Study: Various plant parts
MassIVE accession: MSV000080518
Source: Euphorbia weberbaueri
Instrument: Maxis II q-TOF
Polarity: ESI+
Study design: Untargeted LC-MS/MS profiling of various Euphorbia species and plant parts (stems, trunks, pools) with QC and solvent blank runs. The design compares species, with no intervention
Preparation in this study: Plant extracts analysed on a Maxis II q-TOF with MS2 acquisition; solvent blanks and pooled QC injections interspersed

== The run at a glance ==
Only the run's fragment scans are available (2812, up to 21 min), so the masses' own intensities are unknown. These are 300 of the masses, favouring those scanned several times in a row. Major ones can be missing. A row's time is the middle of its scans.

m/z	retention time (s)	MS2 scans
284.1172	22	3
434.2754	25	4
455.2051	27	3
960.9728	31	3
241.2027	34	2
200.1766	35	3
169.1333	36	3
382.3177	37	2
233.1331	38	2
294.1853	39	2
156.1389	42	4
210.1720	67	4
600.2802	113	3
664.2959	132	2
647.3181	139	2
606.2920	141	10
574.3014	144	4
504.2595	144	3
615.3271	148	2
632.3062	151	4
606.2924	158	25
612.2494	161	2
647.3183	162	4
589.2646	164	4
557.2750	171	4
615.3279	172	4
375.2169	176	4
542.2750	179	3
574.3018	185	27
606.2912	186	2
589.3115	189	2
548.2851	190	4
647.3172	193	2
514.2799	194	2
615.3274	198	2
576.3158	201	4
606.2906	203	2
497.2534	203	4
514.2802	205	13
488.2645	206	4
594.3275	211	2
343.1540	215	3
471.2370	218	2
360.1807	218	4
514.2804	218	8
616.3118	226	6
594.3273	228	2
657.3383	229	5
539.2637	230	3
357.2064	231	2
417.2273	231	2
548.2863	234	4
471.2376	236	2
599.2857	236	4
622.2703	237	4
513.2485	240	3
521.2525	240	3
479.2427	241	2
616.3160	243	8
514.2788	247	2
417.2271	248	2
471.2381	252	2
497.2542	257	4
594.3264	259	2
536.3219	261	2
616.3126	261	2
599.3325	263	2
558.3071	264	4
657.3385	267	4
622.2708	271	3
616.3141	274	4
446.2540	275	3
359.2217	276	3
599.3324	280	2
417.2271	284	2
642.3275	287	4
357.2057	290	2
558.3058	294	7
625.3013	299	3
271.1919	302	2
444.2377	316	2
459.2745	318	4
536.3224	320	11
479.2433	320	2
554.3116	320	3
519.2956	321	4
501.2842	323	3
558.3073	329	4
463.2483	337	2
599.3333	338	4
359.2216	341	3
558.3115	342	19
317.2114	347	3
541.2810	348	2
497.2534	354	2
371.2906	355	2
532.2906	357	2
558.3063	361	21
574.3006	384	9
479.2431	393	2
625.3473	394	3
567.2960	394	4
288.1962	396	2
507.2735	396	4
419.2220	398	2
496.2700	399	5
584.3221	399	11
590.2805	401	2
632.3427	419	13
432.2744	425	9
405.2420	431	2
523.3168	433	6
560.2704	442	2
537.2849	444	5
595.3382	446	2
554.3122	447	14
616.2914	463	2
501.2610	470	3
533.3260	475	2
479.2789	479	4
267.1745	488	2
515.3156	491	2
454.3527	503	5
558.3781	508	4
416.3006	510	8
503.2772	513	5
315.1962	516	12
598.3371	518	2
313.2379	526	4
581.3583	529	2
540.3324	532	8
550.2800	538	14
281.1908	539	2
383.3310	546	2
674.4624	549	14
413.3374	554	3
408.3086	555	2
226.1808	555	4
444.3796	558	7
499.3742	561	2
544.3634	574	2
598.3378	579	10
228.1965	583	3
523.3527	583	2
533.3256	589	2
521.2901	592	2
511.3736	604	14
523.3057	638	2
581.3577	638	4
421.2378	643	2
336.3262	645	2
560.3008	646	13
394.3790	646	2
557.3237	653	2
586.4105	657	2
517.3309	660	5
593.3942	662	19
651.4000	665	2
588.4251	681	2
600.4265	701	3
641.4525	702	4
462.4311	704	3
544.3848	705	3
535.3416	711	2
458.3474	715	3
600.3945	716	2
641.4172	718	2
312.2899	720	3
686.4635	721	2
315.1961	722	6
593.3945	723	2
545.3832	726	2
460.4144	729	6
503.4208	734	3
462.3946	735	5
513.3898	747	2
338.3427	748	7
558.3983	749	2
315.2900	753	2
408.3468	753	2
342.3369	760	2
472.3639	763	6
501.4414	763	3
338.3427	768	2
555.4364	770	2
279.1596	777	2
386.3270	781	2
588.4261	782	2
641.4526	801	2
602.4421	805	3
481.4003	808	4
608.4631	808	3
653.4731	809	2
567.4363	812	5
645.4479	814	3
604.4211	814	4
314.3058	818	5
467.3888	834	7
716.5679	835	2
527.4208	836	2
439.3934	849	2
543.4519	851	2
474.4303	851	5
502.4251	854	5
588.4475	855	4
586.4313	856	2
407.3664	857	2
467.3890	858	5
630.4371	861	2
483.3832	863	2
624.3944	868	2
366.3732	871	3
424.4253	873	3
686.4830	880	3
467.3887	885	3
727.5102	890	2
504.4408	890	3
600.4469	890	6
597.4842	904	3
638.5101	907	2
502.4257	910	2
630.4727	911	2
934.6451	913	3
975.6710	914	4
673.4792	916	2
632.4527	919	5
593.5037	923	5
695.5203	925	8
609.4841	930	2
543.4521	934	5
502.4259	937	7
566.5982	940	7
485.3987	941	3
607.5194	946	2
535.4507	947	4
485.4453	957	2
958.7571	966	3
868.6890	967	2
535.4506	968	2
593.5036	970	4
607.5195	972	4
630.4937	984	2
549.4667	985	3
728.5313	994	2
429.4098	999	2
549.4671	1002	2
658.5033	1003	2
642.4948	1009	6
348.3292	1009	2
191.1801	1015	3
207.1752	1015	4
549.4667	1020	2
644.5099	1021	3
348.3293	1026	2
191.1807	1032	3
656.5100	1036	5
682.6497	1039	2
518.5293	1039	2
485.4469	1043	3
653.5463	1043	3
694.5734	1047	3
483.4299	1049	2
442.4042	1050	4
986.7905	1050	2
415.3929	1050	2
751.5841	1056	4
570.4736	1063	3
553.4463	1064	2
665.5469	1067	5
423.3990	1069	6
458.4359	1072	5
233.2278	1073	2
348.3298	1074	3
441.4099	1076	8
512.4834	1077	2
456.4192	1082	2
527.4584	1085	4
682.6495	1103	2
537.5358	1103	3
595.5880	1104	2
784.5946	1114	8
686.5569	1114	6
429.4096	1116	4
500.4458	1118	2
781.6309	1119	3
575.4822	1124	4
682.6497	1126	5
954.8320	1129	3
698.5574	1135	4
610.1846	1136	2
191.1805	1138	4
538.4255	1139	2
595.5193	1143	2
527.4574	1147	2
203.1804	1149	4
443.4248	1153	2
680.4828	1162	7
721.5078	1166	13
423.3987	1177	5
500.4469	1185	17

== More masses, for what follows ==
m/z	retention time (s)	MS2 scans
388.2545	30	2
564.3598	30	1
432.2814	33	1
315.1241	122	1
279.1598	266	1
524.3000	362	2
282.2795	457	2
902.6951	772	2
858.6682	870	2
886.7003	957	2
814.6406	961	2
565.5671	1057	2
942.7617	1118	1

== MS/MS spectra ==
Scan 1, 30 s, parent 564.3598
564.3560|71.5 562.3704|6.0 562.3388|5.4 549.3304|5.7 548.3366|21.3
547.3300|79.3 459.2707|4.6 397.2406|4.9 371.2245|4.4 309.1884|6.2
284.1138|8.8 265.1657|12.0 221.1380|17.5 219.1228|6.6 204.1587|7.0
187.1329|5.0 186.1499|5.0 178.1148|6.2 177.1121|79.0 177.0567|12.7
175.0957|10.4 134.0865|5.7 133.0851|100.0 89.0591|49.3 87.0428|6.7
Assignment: Neutral losses: H3N (ammonia) to 547.3300. Tentative: dodecaethylene glycol (C24H50O13, [M+NH4]+), OCCOCCOCCOCCOCCOCCOCCOCCOCCOCCOCCOCCO, or a close isomer.

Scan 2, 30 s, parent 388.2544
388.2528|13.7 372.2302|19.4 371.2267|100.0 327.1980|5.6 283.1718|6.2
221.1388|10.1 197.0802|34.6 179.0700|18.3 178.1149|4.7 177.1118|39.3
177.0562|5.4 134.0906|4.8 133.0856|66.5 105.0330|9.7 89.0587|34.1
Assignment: Fragments: 371.2267 C16H35O9+, 177.1118 C8H17O4+, 133.0856 C6H13O3+. Likely Octaethylene glycol, OCCOCCOCCOCCOCCOCCOCCOCCO (C16H34O9, [M+NH4]+). Estimated probability 0.87.
Candidates for C16H34O9 [M+NH4]+, with the chance of each: Octaethylene glycol, OCCOCCOCCOCCOCCOCCOCCOCCO, p=0.87; something else, p=0.13

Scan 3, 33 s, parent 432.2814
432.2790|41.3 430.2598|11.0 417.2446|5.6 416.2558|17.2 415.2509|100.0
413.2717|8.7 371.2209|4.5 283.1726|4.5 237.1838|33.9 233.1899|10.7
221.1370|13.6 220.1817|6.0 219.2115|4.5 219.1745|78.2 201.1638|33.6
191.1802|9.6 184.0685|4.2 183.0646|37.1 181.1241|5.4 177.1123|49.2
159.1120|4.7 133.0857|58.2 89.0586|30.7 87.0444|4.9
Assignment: Likely Nonaethylene glycol, OCCOCCOCCOCCOCCOCCOCCOCCOCCO (C18H38O10, [M+NH4]+). A better scan would help confirm this. Estimated probability 0.79.
Candidates for C18H38O10 [M+NH4]+, with the chance of each: Nonaethylene glycol, OCCOCCOCCOCCOCCOCCOCCOCCOCCO, p=0.79; something else, p=0.21

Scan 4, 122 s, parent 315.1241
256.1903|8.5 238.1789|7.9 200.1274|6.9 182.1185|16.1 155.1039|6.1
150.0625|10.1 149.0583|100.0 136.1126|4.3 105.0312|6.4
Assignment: Likely Diethylene glycol dibenzoate, O=C(OCCOCCOC(=O)c1ccccc1)c1ccccc1 (C18H18O5, [M+H]+). Estimated probability 0.81.
Candidates for C18H18O5 [M+H]+, with the chance of each: Diethylene glycol dibenzoate, O=C(OCCOCCOC(=O)c1ccccc1)c1ccccc1, p=0.81; something else, p=0.19

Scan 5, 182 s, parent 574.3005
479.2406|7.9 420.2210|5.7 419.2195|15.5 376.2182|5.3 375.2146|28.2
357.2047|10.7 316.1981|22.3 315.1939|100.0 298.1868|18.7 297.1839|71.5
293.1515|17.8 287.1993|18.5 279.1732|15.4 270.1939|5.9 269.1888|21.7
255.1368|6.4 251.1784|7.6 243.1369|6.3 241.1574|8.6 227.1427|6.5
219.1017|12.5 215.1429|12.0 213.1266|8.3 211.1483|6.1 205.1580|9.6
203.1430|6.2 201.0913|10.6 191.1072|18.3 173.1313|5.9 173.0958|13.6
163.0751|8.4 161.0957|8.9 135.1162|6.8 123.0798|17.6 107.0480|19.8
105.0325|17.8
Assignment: Peaks explained: 375.2146 C22H31O5+, 315.1939 C20H27O3+, 297.1839 C20H25O2+, 287.1993 C19H27O2+, 269.1888 C19H25O+, 107.0480 C7H7O+. Ion C31H44NO9+, likely [M+NH4]+ of C31H40O9; structure open. Estimated probability 0.99.
Candidates for C31H40O9 [M+NH4]+, with the chance of each: CC(=O)OC1CC(O)C(C)=CC2C(OC(=O)c3ccccc3)C(C)CC2(OC(C)=O)C(=O)C(C)=CC(O)C1(C)C, p=0.24; something else, p=0.76

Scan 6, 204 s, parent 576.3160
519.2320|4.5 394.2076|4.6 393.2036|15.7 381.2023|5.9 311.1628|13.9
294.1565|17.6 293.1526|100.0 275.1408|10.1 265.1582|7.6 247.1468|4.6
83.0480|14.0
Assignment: Fragment formulas: 381.2023 C24H29O4+, 311.1628 C20H23O3+, 293.1526 C20H21O2+, 275.1408 C20H19O+, 265.1582 C19H21O+, 83.0480 C5H7O+. Tentatively CC=C(C)C(=O)OCC1(C)C2C3C=C(COC(C)=O)CC4(O)C(=O)C(C)=CC4C3(O)C(C)CC21OC(=O)C(C)C or a related isomer (C31H42O9, [M+NH4]+). Estimated probability 0.51. Likely class: Prenol lipids.
Candidates for C31H42O9 [M+NH4]+, with the chance of each: CC=C(C)C(=O)OCC1(C)C2C3C=C(COC(C)=O)CC4(O)C(=O)C(C)=CC4C3(O)C(C)CC21OC(=O)C(C)C, p=0.18; CC=C(C)C(=O)OC12CC(C)C3(O)C(C=C(COC(C)=O)CC4(O)C(=O)C(C)=CC43)C1C2(C)COC(=O)C(C)C, p=0.11; something else, p=0.71

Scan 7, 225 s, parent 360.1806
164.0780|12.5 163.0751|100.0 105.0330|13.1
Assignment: Fragment formulas: 163.0751 C10H11O2+, 105.0330 C7H5O+. [M+NH4]+ of C20H22O5; best candidate, uncertain: Di(propylene glycol) dibenzoate, CC(COCC(C)OC(=O)c1ccccc1)OC(=O)c1ccccc1. Estimated probability 0.63.
Candidates for C20H22O5 [M+NH4]+, with the chance of each: Di(propylene glycol) dibenzoate, CC(COCC(C)OC(=O)c1ccccc1)OC(=O)c1ccccc1, p=0.63; 2-(2-benzoyloxypropoxy)propyl benzoate, CC(COC(=O)c1ccccc1)OCC(C)OC(=O)c1ccccc1, p=0.14; 2-(1-benzoyloxypropan-2-yloxy)propyl benzoate, CC(COC(=O)c1ccccc1)OC(C)COC(=O)c1ccccc1, p=0.06; 3-(3-benzoyloxypropoxy)propyl benzoate, O=C(OCCCOCCCOC(=O)c1ccccc1)c1ccccc1, p=0.04; something else, p=0.13

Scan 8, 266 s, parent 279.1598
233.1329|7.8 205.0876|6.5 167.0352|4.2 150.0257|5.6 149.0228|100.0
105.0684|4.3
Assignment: Fragments: 205.0876 C12H13O3+, 149.0228 C8H5O3+, 105.0684 C8H9+. Tentatively Dibutyl phthalate, CCCCOC(=O)c1ccccc1C(=O)OCCCC or a related isomer (C16H22O4, [M+H]+). Estimated probability 0.54. Likely class: Benzene and substituted derivatives.

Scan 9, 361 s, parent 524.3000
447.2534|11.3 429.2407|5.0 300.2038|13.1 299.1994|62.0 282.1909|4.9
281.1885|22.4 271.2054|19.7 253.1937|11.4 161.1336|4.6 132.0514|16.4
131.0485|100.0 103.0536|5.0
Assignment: Peaks explained: 299.1994 C20H27O2+, 281.1885 C20H25O+, 271.2054 C19H27O+, 131.0485 C9H7O+. Tentatively C=C1CCC2C(C=C(C)C(=O)C3(OC(C)=O)CC(C)C(OC(=O)C=Cc4ccccc4)C3C1O)C2(C)C or a related isomer (C31H38O6, [M+NH4]+). Estimated probability 0.50.

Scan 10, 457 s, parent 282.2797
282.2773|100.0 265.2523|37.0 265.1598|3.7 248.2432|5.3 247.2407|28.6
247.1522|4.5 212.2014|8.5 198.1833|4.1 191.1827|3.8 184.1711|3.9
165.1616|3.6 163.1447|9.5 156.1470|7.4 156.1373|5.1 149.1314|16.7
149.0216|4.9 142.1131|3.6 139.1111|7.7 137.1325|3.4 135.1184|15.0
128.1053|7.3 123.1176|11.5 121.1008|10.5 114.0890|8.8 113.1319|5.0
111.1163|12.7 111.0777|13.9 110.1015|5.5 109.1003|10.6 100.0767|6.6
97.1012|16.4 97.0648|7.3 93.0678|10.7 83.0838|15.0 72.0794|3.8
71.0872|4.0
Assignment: Assigned ions: 265.2523 C18H33O+, 247.2407 C18H31+, 149.1314 C11H17+, 135.1184 C10H15+, 97.1012 C7H13+, 83.0838 C6H11+. Level 3: C18H35NO | [M+H]+ | FA 18:1 amide or isomer. Belongs to fatty acid amide.

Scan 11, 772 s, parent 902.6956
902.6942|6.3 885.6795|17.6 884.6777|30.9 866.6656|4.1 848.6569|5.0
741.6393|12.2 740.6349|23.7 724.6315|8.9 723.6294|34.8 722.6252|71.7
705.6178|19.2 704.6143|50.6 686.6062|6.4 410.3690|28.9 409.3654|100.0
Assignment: Peaks explained: 884.6777 C50H94NO11+, 741.6393 C48H85O5+, 740.6349 C44H86NO7+, 722.6252 C44H84NO6+, 704.6143 C44H82NO5+, 409.3654 C26H49O3+. A weak lead: HexCer 44:2;O6, C50H95NO12, [M+H]+. Estimated probability 0.58.

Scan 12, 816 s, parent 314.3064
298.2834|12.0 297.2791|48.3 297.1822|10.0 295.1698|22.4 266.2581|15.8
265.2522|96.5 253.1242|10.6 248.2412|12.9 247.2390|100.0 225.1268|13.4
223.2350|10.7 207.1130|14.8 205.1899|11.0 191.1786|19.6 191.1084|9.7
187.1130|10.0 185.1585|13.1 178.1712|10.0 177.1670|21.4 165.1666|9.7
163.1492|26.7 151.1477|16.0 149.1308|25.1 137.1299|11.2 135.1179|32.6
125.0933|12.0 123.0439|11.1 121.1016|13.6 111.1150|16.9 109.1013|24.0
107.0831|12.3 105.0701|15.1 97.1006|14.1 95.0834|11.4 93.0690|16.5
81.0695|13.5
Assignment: Assigned product ions: 265.2522 C18H33O+, 247.2390 C18H31+. Probably FA 18:1 methyl ester, C19H36O2, as [M+NH4]+. Estimated probability 0.90.

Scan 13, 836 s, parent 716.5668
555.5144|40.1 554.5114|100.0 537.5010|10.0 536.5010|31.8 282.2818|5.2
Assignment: Fragments: 554.5114 C34H68NO4+, 537.5010 C38H65O+, 536.5010 C34H66NO3+, 282.2818 C18H36NO+. Lipid HexCer 34:0;O4 (C40H79NO10, [M+H-H2O]+); chains and positions are not fixed. Estimated probability 0.97.

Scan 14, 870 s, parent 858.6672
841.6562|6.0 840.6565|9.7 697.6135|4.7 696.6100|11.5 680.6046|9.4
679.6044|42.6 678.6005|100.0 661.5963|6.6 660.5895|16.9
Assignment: Peaks explained: 840.6565 C48H90NO10+, 696.6100 C42H82NO6+, 678.6005 C42H80NO5+, 660.5895 C42H78NO4+. Probably HexCer 42:2;O5, C48H91NO11, as [M+H]+. Estimated probability 0.88.

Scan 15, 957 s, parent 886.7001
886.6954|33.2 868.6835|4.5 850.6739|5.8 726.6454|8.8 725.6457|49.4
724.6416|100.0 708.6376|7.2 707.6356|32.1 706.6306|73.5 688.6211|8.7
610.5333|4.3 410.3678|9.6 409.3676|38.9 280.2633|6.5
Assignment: A weak lead: HexCer 44:2;O5, C50H95NO11, [M+H]+. A better scan would help confirm this. Estimated probability 0.69.

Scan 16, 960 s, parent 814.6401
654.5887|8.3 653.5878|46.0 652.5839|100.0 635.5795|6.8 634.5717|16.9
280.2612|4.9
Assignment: Assigned ions: 652.5839 C40H78NO5+, 635.5795 C44H75O2+, 634.5717 C40H76NO4+, 280.2612 C18H34NO+. A weak lead: HexCer 40:2;O4, C46H87NO10, [M+H]+. Estimated probability 0.65.

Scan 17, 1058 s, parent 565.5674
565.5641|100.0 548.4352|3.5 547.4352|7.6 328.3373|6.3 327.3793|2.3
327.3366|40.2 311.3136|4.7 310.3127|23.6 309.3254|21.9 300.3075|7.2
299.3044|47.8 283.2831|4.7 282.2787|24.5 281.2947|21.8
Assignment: Peaks explained: 327.3366 C20H43N2O+, 310.3127 C20H40NO+, 299.3044 C18H39N2O+, 282.2787 C18H36NO+. Likely N-[2-(hexadecanoylamino)ethyl]octadecanamide, CCCCCCCCCCCCCCCCCC(=O)NCCNC(=O)CCCCCCCCCCCCCCC or a close isomer (C36H72N2O2, [M+H]+). Estimated probability 0.71.

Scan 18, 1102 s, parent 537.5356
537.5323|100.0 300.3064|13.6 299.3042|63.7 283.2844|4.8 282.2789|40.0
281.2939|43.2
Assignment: Assigned product ions: 299.3042 C18H39N2O+, 282.2789 C18H36NO+, 281.2939 C18H37N2+. Tentatively N-[2-(hexadecanoylamino)ethyl]hexadecanamide, CCCCCCCCCCCCCCCC(=O)NCCNC(=O)CCCCCCCCCCCCCCC or a related isomer (C34H68N2O2, [M+H]+). Estimated probability 0.66. Likely class: Fatty Acyls.

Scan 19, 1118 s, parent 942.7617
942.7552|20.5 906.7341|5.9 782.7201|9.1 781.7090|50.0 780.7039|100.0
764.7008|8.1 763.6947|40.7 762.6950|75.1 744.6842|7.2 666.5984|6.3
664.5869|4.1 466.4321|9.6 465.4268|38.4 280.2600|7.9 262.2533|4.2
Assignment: Fragments: 780.7039 C48H94NO6+, 763.6947 C52H91O3+, 762.6950 C48H92NO5+. A weak lead: HexCer 48:2;O5, C54H103NO11, [M+H]+. Estimated probability 0.51.

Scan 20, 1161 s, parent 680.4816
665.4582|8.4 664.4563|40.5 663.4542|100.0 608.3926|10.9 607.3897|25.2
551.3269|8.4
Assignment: [M+NH4]+ of C42H63O4P; best candidate, uncertain: Tris(2,4-di-tert-butylphenyl)phosphate, CC(C)(C)c1ccc(OP(=O)(Oc2ccc(C(C)(C)C)cc2C(C)(C)C)Oc2ccc(C(C)(C)C)cc2C(C)(C)C)c(C(C)(C)C)c1. Estimated probability 0.67.
Candidates for C42H63O4P [M+NH4]+, with the chance of each: Tris(2,4-di-tert-butylphenyl)phosphate, CC(C)(C)c1ccc(OP(=O)(Oc2ccc(C(C)(C)C)cc2C(C)(C)C)Oc2ccc(C(C)(C)C)cc2C(C)(C)C)c(C(C)(C)C)c1, p=0.67; something else, p=0.33

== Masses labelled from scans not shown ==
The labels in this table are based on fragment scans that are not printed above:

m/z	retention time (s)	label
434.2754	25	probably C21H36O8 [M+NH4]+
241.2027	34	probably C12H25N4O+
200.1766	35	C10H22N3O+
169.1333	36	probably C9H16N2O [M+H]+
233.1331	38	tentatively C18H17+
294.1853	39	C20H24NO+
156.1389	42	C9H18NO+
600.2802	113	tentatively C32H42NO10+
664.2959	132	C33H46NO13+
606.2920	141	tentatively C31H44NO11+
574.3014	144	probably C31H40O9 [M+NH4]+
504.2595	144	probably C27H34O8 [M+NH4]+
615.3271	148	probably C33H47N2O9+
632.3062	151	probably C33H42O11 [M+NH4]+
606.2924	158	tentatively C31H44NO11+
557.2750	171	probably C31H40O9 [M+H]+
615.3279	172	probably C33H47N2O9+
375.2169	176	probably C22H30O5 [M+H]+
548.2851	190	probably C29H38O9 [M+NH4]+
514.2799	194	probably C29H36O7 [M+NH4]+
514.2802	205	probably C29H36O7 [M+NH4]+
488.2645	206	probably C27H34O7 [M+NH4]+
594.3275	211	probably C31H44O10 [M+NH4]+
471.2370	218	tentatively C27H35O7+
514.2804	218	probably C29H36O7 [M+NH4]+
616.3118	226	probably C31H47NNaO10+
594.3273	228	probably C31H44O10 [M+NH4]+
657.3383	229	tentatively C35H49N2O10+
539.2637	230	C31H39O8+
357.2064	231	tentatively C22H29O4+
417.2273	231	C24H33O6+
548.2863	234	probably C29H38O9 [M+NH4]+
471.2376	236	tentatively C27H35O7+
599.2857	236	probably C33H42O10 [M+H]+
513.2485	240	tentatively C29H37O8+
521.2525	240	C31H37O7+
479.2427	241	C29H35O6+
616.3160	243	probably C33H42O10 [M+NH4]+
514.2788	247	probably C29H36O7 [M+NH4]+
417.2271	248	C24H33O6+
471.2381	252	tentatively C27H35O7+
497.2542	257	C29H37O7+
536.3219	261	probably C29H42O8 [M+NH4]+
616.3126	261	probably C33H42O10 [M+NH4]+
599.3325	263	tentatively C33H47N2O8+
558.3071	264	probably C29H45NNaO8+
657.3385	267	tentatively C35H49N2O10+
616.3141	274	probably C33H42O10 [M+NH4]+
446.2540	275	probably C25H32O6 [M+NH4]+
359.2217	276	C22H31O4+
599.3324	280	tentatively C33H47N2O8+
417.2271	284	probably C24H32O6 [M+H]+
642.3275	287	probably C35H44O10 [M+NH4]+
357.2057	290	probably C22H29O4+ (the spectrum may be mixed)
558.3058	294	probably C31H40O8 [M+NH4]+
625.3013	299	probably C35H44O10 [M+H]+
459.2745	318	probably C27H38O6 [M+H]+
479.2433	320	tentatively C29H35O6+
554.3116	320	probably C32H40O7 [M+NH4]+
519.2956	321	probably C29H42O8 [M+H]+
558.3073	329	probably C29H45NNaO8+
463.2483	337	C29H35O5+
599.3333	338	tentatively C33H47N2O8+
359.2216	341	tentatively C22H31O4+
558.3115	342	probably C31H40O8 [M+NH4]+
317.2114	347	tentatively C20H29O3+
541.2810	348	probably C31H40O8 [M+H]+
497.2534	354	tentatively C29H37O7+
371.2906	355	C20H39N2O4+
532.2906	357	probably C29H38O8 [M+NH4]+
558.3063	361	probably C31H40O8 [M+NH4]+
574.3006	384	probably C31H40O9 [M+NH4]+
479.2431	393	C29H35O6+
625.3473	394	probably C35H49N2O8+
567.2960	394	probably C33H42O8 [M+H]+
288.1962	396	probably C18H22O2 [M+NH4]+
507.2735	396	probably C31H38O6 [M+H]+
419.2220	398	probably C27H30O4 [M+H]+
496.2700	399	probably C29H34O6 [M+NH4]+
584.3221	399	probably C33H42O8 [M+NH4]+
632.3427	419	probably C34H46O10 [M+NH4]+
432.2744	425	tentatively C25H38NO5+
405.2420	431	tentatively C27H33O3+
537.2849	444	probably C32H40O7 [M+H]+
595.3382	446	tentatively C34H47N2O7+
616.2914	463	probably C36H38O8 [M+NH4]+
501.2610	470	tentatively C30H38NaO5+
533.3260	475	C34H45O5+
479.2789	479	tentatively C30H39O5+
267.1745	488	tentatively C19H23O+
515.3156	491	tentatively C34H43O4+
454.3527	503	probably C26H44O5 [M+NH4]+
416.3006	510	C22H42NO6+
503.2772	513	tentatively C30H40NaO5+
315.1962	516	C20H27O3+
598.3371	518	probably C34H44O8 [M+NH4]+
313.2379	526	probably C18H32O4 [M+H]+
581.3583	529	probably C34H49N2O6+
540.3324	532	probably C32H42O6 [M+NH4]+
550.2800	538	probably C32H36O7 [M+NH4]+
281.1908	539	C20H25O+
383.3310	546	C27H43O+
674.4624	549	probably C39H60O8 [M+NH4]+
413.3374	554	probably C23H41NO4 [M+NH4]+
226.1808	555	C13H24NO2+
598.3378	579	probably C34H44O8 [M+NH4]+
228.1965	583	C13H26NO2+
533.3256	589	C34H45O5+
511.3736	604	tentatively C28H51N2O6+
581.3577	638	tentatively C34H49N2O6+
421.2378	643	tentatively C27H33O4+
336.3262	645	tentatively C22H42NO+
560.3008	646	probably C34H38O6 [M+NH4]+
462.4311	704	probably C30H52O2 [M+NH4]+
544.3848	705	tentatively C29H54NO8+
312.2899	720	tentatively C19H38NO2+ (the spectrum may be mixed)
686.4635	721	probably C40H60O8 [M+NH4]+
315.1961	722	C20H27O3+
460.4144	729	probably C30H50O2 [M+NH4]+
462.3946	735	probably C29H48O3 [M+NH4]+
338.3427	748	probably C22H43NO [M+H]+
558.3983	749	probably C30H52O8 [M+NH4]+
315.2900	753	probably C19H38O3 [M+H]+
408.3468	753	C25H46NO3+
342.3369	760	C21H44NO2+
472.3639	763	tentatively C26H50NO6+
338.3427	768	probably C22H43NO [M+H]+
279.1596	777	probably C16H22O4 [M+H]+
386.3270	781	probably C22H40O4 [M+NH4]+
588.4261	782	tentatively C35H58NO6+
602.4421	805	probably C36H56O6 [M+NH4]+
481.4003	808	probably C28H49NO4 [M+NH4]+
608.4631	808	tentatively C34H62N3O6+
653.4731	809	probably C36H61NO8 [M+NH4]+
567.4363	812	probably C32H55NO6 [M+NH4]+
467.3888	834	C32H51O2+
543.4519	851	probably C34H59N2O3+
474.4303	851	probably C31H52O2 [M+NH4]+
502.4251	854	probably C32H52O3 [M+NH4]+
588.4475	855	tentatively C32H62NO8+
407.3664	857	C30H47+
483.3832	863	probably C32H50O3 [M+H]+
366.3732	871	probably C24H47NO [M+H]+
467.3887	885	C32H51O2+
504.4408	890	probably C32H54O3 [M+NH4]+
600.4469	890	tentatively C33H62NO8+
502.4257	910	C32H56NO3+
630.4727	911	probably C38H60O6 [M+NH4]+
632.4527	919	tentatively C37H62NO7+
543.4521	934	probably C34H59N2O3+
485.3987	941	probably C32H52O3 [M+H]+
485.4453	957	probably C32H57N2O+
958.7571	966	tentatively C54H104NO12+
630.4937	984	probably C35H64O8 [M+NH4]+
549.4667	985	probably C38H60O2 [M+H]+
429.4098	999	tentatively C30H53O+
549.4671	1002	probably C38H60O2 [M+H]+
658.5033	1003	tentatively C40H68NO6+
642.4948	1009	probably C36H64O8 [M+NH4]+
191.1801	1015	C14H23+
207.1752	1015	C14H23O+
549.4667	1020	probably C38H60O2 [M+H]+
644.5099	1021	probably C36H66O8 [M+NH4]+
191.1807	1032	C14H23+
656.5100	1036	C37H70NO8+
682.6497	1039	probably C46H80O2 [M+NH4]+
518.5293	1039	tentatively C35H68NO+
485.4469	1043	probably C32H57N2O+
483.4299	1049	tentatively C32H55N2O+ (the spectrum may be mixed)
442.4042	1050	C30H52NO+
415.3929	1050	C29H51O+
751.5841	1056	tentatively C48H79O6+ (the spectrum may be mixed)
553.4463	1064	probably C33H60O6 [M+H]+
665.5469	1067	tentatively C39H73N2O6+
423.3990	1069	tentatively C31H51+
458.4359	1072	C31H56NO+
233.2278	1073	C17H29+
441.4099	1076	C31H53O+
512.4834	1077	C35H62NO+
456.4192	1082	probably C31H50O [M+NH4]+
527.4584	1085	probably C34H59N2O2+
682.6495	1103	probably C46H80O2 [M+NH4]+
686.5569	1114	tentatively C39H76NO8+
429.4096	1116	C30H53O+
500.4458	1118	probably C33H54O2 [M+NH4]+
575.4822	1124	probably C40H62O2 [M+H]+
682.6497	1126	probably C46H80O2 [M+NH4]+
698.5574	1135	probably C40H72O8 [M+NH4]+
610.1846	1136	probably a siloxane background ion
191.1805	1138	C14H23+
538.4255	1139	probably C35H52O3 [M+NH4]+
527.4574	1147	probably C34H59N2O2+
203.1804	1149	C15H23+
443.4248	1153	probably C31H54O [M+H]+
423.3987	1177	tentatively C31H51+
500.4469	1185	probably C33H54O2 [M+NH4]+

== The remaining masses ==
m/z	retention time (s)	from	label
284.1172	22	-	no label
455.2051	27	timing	probably [M+K]+ of the molecule that gives 434.2754 (C21H36O8)
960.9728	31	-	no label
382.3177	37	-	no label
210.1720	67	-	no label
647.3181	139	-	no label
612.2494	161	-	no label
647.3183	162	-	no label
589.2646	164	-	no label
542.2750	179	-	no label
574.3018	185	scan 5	probably C31H40O9 [M+NH4]+
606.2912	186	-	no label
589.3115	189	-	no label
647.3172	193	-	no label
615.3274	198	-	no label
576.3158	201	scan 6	tentatively CC=C(C)C(=O)OCC1(C)C2C3C=C(COC(C)=O)CC4(O)C(=O)C(C)=CC4C3(O)C(C)CC21OC(=O)C(C)C or an isomer, C31H42O9 [M+NH4]+
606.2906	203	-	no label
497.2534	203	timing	probably [M+H]+ of the molecule that gives 514.2802 (C29H36O7)
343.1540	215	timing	probably [M+H]+ of the molecule that gives 360.1807 (tentatively Di(propylene glycol) dibenzoate), usually a lab contaminant
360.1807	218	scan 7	tentatively Di(propylene glycol) dibenzoate, C20H22O5 [M+NH4]+, usually a lab contaminant
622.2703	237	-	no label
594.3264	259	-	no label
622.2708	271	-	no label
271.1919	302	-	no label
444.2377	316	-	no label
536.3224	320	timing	probably [M+NH4]+ of the molecule that gives 519.2956 (C29H42O8)
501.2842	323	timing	probably [M+H-H2O]+ of the molecule that gives 519.2956 (C29H42O8)
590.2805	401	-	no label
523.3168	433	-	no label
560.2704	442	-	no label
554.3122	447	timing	probably [M+NH4]+ of the molecule that gives 537.2849 (C32H40O7)
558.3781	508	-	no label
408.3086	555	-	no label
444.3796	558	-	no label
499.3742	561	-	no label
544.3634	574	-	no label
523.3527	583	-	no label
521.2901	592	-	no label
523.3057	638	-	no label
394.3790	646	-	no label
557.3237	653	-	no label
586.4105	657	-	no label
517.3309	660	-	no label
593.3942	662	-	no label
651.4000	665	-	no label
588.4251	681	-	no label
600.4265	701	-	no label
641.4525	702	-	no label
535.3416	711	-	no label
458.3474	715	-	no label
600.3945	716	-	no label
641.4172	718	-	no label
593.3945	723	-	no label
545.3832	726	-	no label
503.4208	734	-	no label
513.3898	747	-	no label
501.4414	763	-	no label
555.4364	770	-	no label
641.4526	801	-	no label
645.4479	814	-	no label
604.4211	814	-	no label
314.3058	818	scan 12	likely FA 18:1 methyl ester, C19H36O2 [M+NH4]+
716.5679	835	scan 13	HexCer 34:0;O4, C40H79NO10 [M+H-H2O]+
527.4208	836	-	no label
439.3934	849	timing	probably [M+H-H2O]+ of the molecule that gives 474.4303 (C31H52O2)
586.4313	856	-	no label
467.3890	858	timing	probably [M+H-H2O]+ of the molecule that gives 502.4251 (C32H52O3)
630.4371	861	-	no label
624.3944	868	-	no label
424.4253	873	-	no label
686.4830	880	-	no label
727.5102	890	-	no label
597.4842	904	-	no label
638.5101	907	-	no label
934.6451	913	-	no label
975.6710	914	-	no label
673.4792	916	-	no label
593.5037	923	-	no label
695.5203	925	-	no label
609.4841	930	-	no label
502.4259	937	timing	probably [M+NH4]+ of the molecule that gives 485.3987 (C32H52O3)
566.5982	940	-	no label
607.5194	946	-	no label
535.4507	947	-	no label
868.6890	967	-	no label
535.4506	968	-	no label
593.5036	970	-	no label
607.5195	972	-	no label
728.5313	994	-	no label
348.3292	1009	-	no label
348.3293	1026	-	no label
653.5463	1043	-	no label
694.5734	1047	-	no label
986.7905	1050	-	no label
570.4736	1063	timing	probably [M+NH4]+ of the molecule that gives 553.4463 (C33H60O6)
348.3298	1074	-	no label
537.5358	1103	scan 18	tentatively N-[2-(hexadecanoylamino)ethyl]hexadecanamide or an isomer, C34H68N2O2 [M+H]+, usually a lab contaminant
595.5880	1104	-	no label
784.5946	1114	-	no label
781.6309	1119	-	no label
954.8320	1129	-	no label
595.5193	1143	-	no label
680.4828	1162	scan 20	tentatively Tris(2,4-di-tert-butylphenyl)phosphate, C42H63O4P [M+NH4]+, usually a lab contaminant
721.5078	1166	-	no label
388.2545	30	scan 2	likely Octaethylene glycol, C16H34O9 [M+NH4]+, usually a lab contaminant
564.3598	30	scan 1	tentatively dodecaethylene glycol or an isomer, C24H50O13 [M+NH4]+, usually a lab contaminant
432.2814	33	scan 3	likely Nonaethylene glycol, C18H38O10 [M+NH4]+, usually a lab contaminant
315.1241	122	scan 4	likely Diethylene glycol dibenzoate, C18H18O5 [M+H]+, usually a lab contaminant
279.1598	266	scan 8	tentatively Dibutyl phthalate or an isomer, C16H22O4 [M+H]+, usually a lab contaminant
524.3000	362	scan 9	tentatively C=C1CCC2C(C=C(C)C(=O)C3(OC(C)=O)CC(C)C(OC(=O)C=Cc4ccccc4)C3C1O)C2(C)C or an isomer, C31H38O6 [M+NH4]+
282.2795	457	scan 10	tentatively FA 18:1 amide or an isomer, C18H35NO [M+H]+, usually a lab contaminant
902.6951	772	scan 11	tentatively HexCer 44:2;O6, C50H95NO12 [M+H]+
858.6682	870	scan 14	likely HexCer 42:2;O5, C48H91NO11 [M+H]+
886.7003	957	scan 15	tentatively HexCer 44:2;O5, C50H95NO11 [M+H]+
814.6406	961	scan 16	tentatively HexCer 40:2;O4, C46H87NO10 [M+H]+
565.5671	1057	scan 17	likely N-[2-(hexadecanoylamino)ethyl]octadecanamide or an isomer, C36H72N2O2 [M+H]+, usually a lab contaminant
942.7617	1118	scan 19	tentatively HexCer 48:2;O5, C54H103NO11 [M+H]+

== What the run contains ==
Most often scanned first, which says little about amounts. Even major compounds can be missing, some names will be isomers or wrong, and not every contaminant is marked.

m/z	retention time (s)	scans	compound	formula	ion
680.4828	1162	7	tentatively Tris(2,4-di-tert-butylphenyl)phosphate, usually a lab contaminant	C42H63O4P	[M+NH4]+
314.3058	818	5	likely FA 18:1 methyl ester	C19H36O2	[M+NH4]+
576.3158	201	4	tentatively CC=C(C)C(=O)OCC1(C)C2C3C=C(COC(C)=O)CC4(O)C(=O)C(C)=CC4C3(O)C(C)CC21OC(=O)C(C)C or an isomer	C31H42O9	[M+NH4]+
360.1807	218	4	tentatively Di(propylene glycol) dibenzoate, usually a lab contaminant	C20H22O5	[M+NH4]+
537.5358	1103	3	tentatively N-[2-(hexadecanoylamino)ethyl]hexadecanamide or an isomer, usually a lab contaminant	C34H68N2O2	[M+H]+
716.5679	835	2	HexCer 34:0;O4	C40H79NO10	[M+H-H2O]+
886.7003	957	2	tentatively HexCer 44:2;O5	C50H95NO11	[M+H]+
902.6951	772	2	tentatively HexCer 44:2;O6	C50H95NO12	[M+H]+
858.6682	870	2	likely HexCer 42:2;O5	C48H91NO11	[M+H]+
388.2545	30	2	likely Octaethylene glycol, usually a lab contaminant	C16H34O9	[M+NH4]+
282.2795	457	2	tentatively FA 18:1 amide or an isomer, usually a lab contaminant	C18H35NO	[M+H]+
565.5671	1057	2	likely N-[2-(hexadecanoylamino)ethyl]octadecanamide or an isomer, usually a lab contaminant	C36H72N2O2	[M+H]+
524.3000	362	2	tentatively C=C1CCC2C(C=C(C)C(=O)C3(OC(C)=O)CC(C)C(OC(=O)C=Cc4ccccc4)C3C1O)C2(C)C or an isomer	C31H38O6	[M+NH4]+
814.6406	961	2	tentatively HexCer 40:2;O4	C46H87NO10	[M+H]+
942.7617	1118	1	tentatively HexCer 48:2;O5	C54H103NO11	[M+H]+
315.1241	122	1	likely Diethylene glycol dibenzoate, usually a lab contaminant	C18H18O5	[M+H]+
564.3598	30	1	tentatively dodecaethylene glycol or an isomer, usually a lab contaminant	C24H50O13	[M+NH4]+
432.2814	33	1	likely Nonaethylene glycol, usually a lab contaminant	C18H38O10	[M+NH4]+
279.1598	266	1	tentatively Dibutyl phthalate or an isomer, usually a lab contaminant	C16H22O4	[M+H]+